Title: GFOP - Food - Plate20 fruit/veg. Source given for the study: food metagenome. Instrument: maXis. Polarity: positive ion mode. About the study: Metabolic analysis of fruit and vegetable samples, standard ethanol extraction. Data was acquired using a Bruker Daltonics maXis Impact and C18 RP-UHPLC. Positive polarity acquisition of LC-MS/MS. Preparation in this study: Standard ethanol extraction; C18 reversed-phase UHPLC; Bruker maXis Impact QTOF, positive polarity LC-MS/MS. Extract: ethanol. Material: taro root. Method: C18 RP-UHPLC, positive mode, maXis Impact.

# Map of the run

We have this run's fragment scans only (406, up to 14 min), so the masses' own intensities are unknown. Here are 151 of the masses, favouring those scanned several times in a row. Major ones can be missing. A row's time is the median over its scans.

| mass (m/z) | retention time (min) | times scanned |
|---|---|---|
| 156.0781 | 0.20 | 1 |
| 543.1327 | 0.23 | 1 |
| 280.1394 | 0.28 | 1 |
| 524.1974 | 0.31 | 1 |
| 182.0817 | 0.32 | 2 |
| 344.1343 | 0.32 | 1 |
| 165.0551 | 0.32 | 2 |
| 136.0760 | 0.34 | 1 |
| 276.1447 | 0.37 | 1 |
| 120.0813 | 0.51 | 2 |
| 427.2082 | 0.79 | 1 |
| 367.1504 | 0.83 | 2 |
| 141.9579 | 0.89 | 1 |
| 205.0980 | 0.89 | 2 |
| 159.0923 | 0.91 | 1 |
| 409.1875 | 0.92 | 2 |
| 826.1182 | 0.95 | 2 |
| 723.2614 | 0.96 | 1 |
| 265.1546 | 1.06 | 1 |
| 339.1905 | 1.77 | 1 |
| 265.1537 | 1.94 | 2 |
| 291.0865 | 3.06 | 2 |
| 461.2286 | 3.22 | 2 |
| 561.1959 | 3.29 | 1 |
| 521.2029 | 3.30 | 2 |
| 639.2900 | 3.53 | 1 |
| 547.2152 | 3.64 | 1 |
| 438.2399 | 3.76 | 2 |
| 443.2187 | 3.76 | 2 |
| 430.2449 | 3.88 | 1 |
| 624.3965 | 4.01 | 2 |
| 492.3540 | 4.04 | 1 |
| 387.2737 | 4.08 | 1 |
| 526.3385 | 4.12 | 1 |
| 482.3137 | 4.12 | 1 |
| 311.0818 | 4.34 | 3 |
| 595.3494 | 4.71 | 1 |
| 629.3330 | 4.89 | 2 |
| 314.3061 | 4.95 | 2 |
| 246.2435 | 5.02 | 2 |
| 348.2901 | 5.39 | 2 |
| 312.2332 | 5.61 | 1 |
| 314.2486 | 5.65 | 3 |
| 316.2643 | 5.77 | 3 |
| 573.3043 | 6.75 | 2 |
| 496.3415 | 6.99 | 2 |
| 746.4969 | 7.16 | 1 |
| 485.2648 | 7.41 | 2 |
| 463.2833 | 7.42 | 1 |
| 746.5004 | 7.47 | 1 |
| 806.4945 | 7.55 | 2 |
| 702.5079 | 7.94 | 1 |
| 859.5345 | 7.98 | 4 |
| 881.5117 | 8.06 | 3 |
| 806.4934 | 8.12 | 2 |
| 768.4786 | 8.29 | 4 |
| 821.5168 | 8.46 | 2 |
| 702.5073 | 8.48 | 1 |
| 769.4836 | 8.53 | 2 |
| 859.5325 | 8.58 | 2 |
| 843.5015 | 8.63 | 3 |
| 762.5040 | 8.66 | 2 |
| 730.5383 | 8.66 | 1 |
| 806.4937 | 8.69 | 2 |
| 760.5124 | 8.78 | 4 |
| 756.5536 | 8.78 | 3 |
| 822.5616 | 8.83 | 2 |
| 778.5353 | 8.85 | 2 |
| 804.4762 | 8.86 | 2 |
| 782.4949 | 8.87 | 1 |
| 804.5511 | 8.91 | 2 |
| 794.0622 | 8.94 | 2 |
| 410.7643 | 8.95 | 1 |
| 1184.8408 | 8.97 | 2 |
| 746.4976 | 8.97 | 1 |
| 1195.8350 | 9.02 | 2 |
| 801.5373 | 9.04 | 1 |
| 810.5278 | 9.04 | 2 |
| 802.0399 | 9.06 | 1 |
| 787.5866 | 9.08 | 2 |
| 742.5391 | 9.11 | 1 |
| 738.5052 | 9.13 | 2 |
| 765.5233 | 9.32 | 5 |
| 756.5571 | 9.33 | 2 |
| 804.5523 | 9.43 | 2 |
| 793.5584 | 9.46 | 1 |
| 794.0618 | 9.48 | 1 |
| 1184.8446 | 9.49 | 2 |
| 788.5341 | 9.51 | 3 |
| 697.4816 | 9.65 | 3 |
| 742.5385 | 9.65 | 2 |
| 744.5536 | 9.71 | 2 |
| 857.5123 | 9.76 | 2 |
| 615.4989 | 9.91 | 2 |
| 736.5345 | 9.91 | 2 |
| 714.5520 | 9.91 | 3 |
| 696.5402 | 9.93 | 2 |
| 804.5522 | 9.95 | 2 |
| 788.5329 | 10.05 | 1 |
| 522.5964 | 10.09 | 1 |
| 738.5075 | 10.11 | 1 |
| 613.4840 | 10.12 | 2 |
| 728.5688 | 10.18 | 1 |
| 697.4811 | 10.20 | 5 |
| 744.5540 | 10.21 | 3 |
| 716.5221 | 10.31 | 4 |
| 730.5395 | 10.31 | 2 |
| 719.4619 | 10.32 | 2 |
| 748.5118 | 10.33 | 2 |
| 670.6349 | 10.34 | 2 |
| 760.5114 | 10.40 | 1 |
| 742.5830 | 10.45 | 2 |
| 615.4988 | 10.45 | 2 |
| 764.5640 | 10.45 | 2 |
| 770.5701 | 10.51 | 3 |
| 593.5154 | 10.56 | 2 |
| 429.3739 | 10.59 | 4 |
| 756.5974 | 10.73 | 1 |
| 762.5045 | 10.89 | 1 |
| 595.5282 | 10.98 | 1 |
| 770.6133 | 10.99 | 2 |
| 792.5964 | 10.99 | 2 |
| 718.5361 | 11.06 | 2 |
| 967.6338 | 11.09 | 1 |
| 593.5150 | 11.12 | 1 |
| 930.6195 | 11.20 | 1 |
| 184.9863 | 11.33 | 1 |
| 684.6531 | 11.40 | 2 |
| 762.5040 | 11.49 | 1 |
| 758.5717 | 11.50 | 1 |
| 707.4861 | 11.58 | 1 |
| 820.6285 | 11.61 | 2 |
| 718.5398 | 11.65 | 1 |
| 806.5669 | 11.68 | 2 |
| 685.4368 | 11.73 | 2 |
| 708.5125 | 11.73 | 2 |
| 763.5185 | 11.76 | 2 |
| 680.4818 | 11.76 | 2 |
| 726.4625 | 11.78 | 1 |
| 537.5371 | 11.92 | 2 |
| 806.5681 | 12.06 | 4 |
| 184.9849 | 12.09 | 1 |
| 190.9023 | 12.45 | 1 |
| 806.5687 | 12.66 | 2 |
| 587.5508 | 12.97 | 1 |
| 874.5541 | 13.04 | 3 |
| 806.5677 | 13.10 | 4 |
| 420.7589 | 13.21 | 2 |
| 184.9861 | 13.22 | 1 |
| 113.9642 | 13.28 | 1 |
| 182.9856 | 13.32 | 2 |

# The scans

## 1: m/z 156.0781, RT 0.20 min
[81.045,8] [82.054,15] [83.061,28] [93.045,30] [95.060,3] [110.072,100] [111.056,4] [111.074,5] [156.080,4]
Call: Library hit: histidine; C6H9N3O2; [M+H]+; NC(Cc1cnc[nH]1)C(=O)O.
Assigned peaks: 111.056: C5H7N2O+ | 110.072: C5H8N3+ histidine immonium | 95.060: C5H7N2+ | 93.045: C5H5N2+ | 83.061: C4H7N2+ | 81.045: C4H5N2+

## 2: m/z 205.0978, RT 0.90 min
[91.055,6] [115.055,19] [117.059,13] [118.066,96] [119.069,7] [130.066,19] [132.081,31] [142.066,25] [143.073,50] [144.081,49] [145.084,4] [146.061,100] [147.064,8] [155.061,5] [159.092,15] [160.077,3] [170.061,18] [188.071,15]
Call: [M+H]+, C11H12N2O2, NC(Cc1c[nH]c2ccccc12)C(=O)O, Tryptophan [level 2].
Assigned peaks: 188.071: C11H10NO2+ | 170.061: C11H8NO+ | 159.092: C10H11N2+ tryptophan immonium | 146.061: C9H8NO+ | 144.081: C10H10N+ | 143.073: C10H9N+• | 142.066: C10H8N+ | 132.081: C9H10N+ | 130.066: C9H8N+ indolylmethyl (quinolinium) | 118.066: C8H8N+ | 115.055: C9H7+ | 91.055: C7H7+

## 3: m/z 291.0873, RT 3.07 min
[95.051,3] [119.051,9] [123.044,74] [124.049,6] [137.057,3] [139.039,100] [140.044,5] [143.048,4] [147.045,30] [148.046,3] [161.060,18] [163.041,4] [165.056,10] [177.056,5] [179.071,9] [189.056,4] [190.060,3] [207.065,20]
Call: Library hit: epicatechin; C15H14O6; [M+H]+; Oc1cc(C2Oc3cc(O)cc(O)c3CC2O)ccc1O. The spectrum does not separate it from 3`,4,4`,5,7-Pentahydroxyflavan (Oc1cc(O)c2c(c1)OC(c1ccc(O)c(O)c1)CC2O).
Assigned peaks: 207.065: C11H11O4+ | 189.056: C11H9O3+ | 179.071: C10H11O3+ | 177.056: C10H9O3+ | 165.056: C9H9O3+ | 163.041: C9H7O3+ | 161.060: C10H9O2+ | 147.045: C9H7O2+ | 143.048: C10H7O+ | 139.039: C7H7O3+ | 123.044: C7H7O2+ | 119.051: C8H7O+

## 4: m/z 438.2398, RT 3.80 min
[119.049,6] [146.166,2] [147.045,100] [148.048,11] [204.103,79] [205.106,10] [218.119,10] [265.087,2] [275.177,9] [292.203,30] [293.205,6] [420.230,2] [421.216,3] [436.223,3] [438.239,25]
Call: Putatively Dicoumaroyl Spermidine (C25H31N3O4, [M+H]+): c1cc(C=CC(=O)NCCCNCCCCNC(=O)C=Cc2ccc(O)cc2)ccc1O.
Assigned peaks: 438.239: C25H32N3O4+ precursor | 292.203: C16H26N3O2+ | 275.177: C16H23N2O2+ | 204.103: C12H14NO2+ | 147.045: C9H7O2+ coumaroyl acylium | 146.166: C7H20N3+ | 119.049: C8H7O+

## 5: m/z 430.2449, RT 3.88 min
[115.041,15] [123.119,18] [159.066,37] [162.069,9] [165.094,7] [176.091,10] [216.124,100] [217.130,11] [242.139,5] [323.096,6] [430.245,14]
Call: [M+H]+ of C21H35NO8, probably COC(=O)CCC(=O)OCCN1C(C)(C)CC(OC(=O)CCC(=O)OC)CC1(C)C. Confidence 0.77.
Assigned peaks: 430.245: C21H36NO8+ precursor | 242.139: C12H20NO4+ | 216.124: C10H18NO4+ | 159.066: C7H11O4+ | 115.041: C8H5N+•
Chance of each structure for C21H35NO8 [M+H]+: COC(=O)CCC(=O)OCCN1C(C)(C)CC(OC(=O)CCC(=O)OC)CC1(C)C: 77% | other: 23%

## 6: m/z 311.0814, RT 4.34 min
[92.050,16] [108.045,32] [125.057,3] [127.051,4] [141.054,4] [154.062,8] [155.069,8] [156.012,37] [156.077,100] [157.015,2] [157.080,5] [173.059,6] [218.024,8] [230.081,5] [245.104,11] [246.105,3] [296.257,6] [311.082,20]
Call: [M+H]+ of C12H14N4O4S, probably Sulfadimethoxine, COc1cc(NS(=O)(=O)c2ccc(N)cc2)nc(OC)n1. Confidence 0.79.
Assigned peaks: 311.082: C12H15N4O4S+ precursor | 245.104: C12H13N4O2+ | 218.024: C6H8N3O4S+ | 156.077: C6H10N3O2+ | 156.012: C6H6NO2S+ | 154.062: C6H8N3O2+ | 127.051: C5H7N2O2+ | 108.045: C6H6NO+ | 92.050: C6H6N+
Chance of each structure for C12H14N4O4S [M+H]+: Sulfadimethoxine, COc1cc(NS(=O)(=O)c2ccc(N)cc2)nc(OC)n1: 79% | sulphamoprine, COc1cc(OC)nc(NS(=O)(=O)c2ccc(N)cc2)n1: 9% | Sulfadoxine, COc1ncnc(NS(=O)(=O)c2ccc(N)cc2)c1OC: 5% | other: 7%

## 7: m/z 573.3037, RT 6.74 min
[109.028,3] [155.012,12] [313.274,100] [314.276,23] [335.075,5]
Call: Probably LPI 16:0, C25H49O12P, as [M+H]+. Confidence 0.89.
Assigned peaks: 335.075: C9H20O11P+ | 313.274: C19H37O3+ | 155.012: C3H8O5P+

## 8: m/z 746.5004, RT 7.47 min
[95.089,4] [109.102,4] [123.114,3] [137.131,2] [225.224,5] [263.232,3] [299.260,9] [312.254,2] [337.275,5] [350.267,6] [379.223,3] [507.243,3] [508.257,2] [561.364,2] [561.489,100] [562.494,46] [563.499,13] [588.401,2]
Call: phosphatidylserine; PS 33:2; C39H72NO10P; [M+H]+.
Assigned peaks: 561.489: C36H65O4+ | 337.275: C21H37O3+ | 299.260: C18H35O3+ | 109.102: C8H13+

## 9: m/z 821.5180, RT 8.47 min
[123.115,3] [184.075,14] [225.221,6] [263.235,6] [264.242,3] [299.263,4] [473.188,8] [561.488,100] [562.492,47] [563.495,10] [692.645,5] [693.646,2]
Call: Lipid PI 33:2 (C42H77O13P, [M+H]+); chains and positions are not fixed. Confidence 0.98.
Assigned peaks: 561.488: C36H65O4+ | 225.221: C15H29O+

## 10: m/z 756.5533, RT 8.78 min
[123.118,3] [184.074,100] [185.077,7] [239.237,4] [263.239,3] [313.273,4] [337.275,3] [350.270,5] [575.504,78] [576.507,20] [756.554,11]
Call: Lipid: PC 34:3 (C42H78NO8P, [M+H]+).
Assigned peaks: 756.554: C42H79NO8P+ precursor | 575.504: C37H67O4+ | 350.270: C21H36NO3+ | 313.273: C19H37O3+ | 184.074: C5H15NO4P+

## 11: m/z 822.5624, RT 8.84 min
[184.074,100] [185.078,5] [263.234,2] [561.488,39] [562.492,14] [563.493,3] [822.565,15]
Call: Probably PC 38:6;O, C46H80NO9P, as [M+H]+. Confidence 0.84.
Assigned peaks: 822.565: C46H81NO9P+ precursor | 561.488: C36H65O4+ | 184.074: C5H15NO4P+

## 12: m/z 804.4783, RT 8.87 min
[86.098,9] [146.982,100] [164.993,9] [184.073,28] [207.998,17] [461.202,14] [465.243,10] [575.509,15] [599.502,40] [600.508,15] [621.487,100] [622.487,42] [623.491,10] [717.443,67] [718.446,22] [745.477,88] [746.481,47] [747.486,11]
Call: A weak lead: PS 36:5, C42H72NO10P, [M+Na]+. Confidence 0.56.
Assigned peaks: 745.477: C41H71NaO8P+ | 465.243: C25H38O6P+ | 207.998: C3H8NNaO6P+ | 164.993: C2H7NaO5P+ | 146.982: C2H5NaO4P+ | 86.098: C5H12N+

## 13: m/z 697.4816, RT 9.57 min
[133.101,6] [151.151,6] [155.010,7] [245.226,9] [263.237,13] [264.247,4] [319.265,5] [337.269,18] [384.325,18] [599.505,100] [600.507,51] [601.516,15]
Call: A weak lead: PA 36:4, C39H69O8P, [M+H]+. Confidence 0.51.
Assigned peaks: 599.505: C39H67O4+ | 319.265: C21H35O2+ | 263.237: C18H31O+ | 245.226: C18H29+ | 133.101: C10H13+

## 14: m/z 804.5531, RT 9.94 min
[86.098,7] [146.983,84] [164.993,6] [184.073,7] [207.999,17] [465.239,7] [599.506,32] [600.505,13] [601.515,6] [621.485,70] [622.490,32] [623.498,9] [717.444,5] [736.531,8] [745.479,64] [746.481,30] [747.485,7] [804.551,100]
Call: A weak lead: PC 36:4, C44H80NO8P, [M+Na]+. Confidence 0.59.
Assigned peaks: 804.551: C44H80NNaO8P+ precursor | 745.479: C41H71NaO8P+ | 717.444: C39H67NaO8P+ | 207.999: C3H8NNaO6P+ | 164.993: C2H7NaO5P+ | 146.983: C2H5NaO4P+ | 86.098: C5H12N+

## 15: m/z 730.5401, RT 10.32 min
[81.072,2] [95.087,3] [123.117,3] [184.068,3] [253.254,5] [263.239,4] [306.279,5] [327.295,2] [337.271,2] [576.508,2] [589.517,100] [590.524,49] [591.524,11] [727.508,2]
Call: Level 3: PE 35:2 | C40H76NO8P | [M+H]+. Sum composition; the individual chains are not resolved.
Assigned peaks: 589.517: C38H69O4+ | 306.279: C20H36NO+ | 253.254: C17H33O+

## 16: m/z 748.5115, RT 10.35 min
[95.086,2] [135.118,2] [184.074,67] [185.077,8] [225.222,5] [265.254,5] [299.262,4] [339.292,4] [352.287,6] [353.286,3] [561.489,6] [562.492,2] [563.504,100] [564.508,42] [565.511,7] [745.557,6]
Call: Level 3: PS 33:1 | C39H74NO10P | [M+H]+.
Assigned peaks: 563.504: C36H67O4+ | 561.489: C36H65O4+ | 352.287: C21H38NO3+ | 265.254: C18H33O+ | 225.222: C15H29O+

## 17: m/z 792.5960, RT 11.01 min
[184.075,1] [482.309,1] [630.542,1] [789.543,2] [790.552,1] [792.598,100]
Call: Level 3: PC O-38:6 | C46H82NO7P | [M+H]+.
Assigned peaks: 792.598: C46H83NO7P+ precursor | 184.075: C5H15NO4P+

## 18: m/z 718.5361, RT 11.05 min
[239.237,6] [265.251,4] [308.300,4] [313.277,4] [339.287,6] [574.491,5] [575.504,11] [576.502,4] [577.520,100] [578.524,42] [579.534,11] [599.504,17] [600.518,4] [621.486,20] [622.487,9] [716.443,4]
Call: Level 3: PE 34:1 | C39H76NO8P | [M+H]+. Only the total of carbons and double bonds is known.
Assigned peaks: 621.486: C34H70O7P+ | 579.534: C37H71O4+ | 577.520: C37H69O4+ | 575.504: C37H67O4+ | 239.237: C16H31O+

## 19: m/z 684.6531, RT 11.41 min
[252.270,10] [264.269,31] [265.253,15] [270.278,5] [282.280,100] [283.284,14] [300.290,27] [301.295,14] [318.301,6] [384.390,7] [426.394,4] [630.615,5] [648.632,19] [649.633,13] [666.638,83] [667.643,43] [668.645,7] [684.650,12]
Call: A weak lead: Cer 42:0;O4, C42H85NO5, [M+H]+. Confidence 0.53.
Assigned peaks: 684.650: C42H86NO5+ precursor | 666.638: C42H84NO4+ | 648.632: C42H82NO3+ | 426.394: C26H52NO3+ | 318.301: C18H40NO3+ | 300.290: C18H38NO2+ | 282.280: C18H36NO+ | 270.278: C17H36NO+ | 265.253: C18H33O+ | 264.269: C18H34N+ | 252.270: C17H34N+

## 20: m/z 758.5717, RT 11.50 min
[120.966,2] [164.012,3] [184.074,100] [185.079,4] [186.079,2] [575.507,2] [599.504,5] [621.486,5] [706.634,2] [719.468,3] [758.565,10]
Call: phosphatidylcholine; PC 34:2; C42H80NO8P; [M+H]+. Sum composition; the individual chains are not resolved.
Assigned peaks: 758.565: C42H81NO8P+ precursor | 599.504: C39H67O4+ | 184.074: C5H15NO4P+

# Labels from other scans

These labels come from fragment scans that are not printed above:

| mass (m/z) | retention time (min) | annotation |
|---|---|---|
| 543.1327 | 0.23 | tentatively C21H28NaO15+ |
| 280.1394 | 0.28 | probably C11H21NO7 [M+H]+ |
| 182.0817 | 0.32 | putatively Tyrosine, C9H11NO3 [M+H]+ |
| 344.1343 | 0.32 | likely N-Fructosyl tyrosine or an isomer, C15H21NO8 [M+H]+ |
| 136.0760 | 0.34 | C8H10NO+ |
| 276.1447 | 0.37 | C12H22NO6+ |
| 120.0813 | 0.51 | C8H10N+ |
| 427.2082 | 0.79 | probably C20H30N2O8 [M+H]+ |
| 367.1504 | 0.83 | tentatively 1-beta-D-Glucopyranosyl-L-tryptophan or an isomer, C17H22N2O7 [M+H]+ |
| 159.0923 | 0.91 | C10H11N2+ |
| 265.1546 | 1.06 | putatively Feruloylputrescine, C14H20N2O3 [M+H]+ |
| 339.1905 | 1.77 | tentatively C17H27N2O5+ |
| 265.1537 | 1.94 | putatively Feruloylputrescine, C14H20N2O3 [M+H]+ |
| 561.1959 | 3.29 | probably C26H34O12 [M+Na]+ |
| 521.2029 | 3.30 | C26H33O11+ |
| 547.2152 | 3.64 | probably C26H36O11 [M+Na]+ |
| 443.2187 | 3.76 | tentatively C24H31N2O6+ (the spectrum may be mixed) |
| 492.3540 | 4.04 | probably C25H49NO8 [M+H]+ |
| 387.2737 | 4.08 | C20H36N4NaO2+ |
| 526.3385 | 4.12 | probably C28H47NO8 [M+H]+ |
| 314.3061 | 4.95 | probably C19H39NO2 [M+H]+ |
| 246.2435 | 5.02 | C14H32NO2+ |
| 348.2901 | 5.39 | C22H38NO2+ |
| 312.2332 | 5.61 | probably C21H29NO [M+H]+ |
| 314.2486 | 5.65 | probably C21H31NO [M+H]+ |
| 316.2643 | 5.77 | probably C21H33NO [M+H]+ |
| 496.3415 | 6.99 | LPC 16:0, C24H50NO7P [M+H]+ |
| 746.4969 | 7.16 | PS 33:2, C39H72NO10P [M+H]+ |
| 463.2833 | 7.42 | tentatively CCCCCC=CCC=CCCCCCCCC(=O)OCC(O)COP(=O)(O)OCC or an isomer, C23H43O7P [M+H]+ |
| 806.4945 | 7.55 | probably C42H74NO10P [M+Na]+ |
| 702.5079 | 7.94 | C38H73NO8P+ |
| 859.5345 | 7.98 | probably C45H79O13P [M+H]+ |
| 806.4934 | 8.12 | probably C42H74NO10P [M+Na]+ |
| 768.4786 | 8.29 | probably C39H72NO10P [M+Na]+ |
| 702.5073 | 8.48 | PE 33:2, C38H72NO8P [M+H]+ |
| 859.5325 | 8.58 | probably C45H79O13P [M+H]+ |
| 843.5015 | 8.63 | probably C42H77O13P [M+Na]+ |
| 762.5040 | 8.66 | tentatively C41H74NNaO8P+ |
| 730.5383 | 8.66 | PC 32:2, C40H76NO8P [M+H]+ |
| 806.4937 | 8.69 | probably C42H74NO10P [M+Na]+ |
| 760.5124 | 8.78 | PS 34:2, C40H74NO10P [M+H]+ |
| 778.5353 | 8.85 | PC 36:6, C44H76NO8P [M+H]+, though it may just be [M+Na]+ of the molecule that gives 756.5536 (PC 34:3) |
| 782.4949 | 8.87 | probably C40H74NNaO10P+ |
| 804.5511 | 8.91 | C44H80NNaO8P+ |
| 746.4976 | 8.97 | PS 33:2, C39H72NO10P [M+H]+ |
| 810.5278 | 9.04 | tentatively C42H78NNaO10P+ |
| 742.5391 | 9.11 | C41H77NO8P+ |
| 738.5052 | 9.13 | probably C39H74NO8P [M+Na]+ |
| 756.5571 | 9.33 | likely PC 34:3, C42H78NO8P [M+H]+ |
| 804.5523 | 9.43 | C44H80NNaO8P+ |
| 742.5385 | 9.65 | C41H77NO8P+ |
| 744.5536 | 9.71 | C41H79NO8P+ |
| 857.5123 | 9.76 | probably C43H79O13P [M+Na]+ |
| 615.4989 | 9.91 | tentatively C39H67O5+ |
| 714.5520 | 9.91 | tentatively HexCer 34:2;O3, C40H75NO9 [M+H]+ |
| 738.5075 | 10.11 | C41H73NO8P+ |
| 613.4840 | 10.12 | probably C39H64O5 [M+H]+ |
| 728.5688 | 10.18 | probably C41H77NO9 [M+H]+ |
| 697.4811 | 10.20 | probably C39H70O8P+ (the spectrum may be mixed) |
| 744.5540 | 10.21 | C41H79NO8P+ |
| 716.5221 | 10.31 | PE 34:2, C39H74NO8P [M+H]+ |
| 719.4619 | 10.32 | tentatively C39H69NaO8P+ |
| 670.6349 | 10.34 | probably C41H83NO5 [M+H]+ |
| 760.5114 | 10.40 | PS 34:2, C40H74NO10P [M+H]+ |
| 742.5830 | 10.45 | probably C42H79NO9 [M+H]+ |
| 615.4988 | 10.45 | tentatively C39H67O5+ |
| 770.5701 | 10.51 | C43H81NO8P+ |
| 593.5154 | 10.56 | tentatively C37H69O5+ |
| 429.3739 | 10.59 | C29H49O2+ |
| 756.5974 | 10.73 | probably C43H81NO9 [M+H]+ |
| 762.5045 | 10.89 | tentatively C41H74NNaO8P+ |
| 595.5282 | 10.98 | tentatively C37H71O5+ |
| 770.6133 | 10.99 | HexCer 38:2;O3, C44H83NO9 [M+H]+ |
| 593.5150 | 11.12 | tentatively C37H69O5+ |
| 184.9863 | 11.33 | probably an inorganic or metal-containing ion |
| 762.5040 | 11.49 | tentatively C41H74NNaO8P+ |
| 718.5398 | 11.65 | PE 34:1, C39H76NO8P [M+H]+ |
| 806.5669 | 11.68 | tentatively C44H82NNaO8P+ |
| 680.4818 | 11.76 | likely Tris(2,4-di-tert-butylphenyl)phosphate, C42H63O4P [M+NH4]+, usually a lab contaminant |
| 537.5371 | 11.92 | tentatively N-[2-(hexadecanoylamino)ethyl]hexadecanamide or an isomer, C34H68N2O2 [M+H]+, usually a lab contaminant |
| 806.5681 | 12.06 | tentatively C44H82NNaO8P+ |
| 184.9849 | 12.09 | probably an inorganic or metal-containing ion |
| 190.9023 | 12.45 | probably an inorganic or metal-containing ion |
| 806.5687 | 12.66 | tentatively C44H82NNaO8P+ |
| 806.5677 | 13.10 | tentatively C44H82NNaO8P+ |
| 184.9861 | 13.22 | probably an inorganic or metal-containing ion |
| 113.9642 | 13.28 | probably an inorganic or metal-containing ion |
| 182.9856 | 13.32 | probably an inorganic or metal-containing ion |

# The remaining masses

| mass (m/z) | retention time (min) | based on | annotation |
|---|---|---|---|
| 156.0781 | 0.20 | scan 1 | putatively histidine, C6H9N3O2 [M+H]+ |
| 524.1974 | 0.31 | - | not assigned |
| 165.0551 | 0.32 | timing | probably [M+H-NH3]+ of the molecule that gives 182.0817 (putatively Tyrosine) |
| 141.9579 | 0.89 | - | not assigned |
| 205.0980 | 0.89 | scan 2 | putatively Tryptophan, C11H12N2O2 [M+H]+ |
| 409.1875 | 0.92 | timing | probably [2M+H]+ of the molecule that gives 205.0980 (putatively Tryptophan) |
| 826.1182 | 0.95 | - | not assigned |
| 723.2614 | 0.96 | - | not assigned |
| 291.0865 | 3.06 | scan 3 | putatively epicatechin or an isomer, C15H14O6 [M+H]+ |
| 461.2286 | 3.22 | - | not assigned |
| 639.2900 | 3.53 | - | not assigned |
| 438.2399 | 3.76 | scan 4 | putatively Dicoumaroyl Spermidine, C25H31N3O4 [M+H]+ |
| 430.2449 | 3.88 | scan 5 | likely COC(=O)CCC(=O)OCCN1C(C)(C)CC(OC(=O)CCC(=O)OC)CC1(C)C, C21H35NO8 [M+H]+, usually a lab contaminant |
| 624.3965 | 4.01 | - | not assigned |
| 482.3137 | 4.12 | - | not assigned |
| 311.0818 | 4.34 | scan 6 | likely Sulfadimethoxine, C12H14N4O4S [M+H]+, often an added standard |
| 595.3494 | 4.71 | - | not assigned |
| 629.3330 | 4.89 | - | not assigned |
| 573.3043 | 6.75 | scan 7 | likely LPI 16:0, C25H49O12P [M+H]+ |
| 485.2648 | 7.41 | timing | probably [M+Na]+ of the molecule that gives 463.2833 (tentatively CCCCCC=CCC=CCCCCCCCC(=O)OCC(O)COP(=O)(O)OCC or an isomer) |
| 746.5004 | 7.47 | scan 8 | PS 33:2, C39H72NO10P [M+H]+ |
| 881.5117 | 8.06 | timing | probably [M+Na]+ of the molecule that gives 859.5345 (C45H79O13P) |
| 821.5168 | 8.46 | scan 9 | PI 33:2, C42H77O13P [M+H]+ |
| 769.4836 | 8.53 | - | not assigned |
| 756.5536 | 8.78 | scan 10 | PC 34:3, C42H78NO8P [M+H]+ |
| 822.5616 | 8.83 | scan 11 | likely PC 38:6;O, C46H80NO9P [M+H]+ |
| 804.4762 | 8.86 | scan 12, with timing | tentatively PS 36:5, C42H72NO10P [M+Na]+, though it may just be [M+2Na-H]+ of the molecule that gives 760.5124 (PS 34:2) |
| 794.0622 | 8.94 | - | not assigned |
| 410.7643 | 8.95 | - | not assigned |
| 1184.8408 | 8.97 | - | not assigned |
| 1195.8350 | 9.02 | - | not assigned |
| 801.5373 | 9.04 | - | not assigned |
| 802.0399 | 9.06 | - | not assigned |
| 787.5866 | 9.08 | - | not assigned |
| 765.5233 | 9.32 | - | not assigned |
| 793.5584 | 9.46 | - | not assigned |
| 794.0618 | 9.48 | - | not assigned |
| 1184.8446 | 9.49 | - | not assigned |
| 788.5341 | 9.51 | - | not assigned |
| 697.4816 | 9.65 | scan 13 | tentatively PA 36:4, C39H69O8P [M+H]+ |
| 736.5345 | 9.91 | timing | probably [M+Na]+ of the molecule that gives 714.5520 (tentatively HexCer 34:2;O3) |
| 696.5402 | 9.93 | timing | probably [M+H-H2O]+ of the molecule that gives 714.5520 (tentatively HexCer 34:2;O3) |
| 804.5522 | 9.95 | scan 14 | tentatively PC 36:4, C44H80NO8P [M+Na]+ |
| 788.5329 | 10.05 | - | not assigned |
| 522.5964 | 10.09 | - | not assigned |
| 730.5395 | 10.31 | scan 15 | PE 35:2, C40H76NO8P [M+H]+ |
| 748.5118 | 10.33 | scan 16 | PS 33:1, C39H74NO10P [M+H]+ |
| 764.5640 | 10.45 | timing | probably [M+Na]+ of the molecule that gives 742.5830 (C42H79NO9) |
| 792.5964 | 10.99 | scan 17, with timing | PC O-38:6, C46H82NO7P [M+H]+, though it may just be [M+Na]+ of the molecule that gives 770.6133 (HexCer 38:2;O3) |
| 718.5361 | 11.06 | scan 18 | PE 34:1, C39H76NO8P [M+H]+ |
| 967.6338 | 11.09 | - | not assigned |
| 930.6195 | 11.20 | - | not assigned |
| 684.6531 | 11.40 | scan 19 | tentatively Cer 42:0;O4, C42H85NO5 [M+H]+ |
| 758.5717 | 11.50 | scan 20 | PC 34:2, C42H80NO8P [M+H]+ |
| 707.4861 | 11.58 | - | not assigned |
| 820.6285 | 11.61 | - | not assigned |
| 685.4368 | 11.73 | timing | probably [M+Na]+ of the molecule that gives 680.4818 (likely Tris(2,4-di-tert-butylphenyl)phosphate), usually a lab contaminant |
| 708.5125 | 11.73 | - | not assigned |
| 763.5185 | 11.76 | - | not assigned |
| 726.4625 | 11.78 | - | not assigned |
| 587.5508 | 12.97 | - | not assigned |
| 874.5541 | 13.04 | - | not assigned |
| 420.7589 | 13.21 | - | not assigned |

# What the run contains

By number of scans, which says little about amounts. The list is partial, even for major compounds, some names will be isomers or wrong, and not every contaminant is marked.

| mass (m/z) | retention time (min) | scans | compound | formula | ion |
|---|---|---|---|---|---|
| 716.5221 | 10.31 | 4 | PE 34:2 | C39H74NO8P | [M+H]+ |
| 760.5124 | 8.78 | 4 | PS 34:2 | C40H74NO10P | [M+H]+ |
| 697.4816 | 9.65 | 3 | tentatively PA 36:4 | C39H69O8P | [M+H]+ |
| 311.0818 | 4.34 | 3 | likely Sulfadimethoxine, often an added standard | C12H14N4O4S | [M+H]+ |
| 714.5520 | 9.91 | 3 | tentatively HexCer 34:2;O3 | C40H75NO9 | [M+H]+ |
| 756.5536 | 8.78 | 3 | PC 34:3 | C42H78NO8P | [M+H]+ |
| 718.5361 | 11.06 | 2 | PE 34:1 | C39H76NO8P | [M+H]+ |
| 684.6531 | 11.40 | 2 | tentatively Cer 42:0;O4 | C42H85NO5 | [M+H]+ |
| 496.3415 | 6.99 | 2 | LPC 16:0 | C24H50NO7P | [M+H]+ |
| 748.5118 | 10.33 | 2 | PS 33:1 | C39H74NO10P | [M+H]+ |
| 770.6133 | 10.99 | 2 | HexCer 38:2;O3 | C44H83NO9 | [M+H]+ |
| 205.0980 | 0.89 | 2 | putatively Tryptophan | C11H12N2O2 | [M+H]+ |
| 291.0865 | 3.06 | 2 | putatively epicatechin or an isomer | C15H14O6 | [M+H]+ |
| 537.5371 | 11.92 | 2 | tentatively N-[2-(hexadecanoylamino)ethyl]hexadecanamide or an isomer, usually a lab contaminant | C34H68N2O2 | [M+H]+ |
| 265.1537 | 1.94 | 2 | putatively Feruloylputrescine | C14H20N2O3 | [M+H]+ |
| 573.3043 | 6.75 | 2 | likely LPI 16:0 | C25H49O12P | [M+H]+ |
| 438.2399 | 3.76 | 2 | putatively Dicoumaroyl Spermidine | C25H31N3O4 | [M+H]+ |
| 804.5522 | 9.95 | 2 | tentatively PC 36:4 | C44H80NO8P | [M+Na]+ |
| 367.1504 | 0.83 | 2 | tentatively 1-beta-D-Glucopyranosyl-L-tryptophan or an isomer | C17H22N2O7 | [M+H]+ |
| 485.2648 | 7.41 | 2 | tentatively CCCCCC=CCC=CCCCCCCCC(=O)OCC(O)COP(=O)(O)OCC or an isomer | C23H43O7P | probably [M+Na]+ |
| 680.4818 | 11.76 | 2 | likely Tris(2,4-di-tert-butylphenyl)phosphate, usually a lab contaminant | C42H63O4P | [M+NH4]+ |
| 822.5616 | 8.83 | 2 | likely PC 38:6;O | C46H80NO9P | [M+H]+ |
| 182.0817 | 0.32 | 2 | putatively Tyrosine | C9H11NO3 | [M+H]+ |
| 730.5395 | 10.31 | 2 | PE 35:2 | C40H76NO8P | [M+H]+ |
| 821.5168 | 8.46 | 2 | PI 33:2 | C42H77O13P | [M+H]+ |
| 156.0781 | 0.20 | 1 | putatively histidine | C6H9N3O2 | [M+H]+ |
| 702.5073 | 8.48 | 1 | PE 33:2 | C38H72NO8P | [M+H]+ |
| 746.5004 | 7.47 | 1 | PS 33:2 | C39H72NO10P | [M+H]+ |
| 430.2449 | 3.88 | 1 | likely COC(=O)CCC(=O)OCCN1C(C)(C)CC(OC(=O)CCC(=O)OC)CC1(C)C, usually a lab contaminant | C21H35NO8 | [M+H]+ |
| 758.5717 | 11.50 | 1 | PC 34:2 | C42H80NO8P | [M+H]+ |
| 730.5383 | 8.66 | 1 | PC 32:2 | C40H76NO8P | [M+H]+ |
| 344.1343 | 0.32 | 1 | likely N-Fructosyl tyrosine or an isomer | C15H21NO8 | [M+H]+ |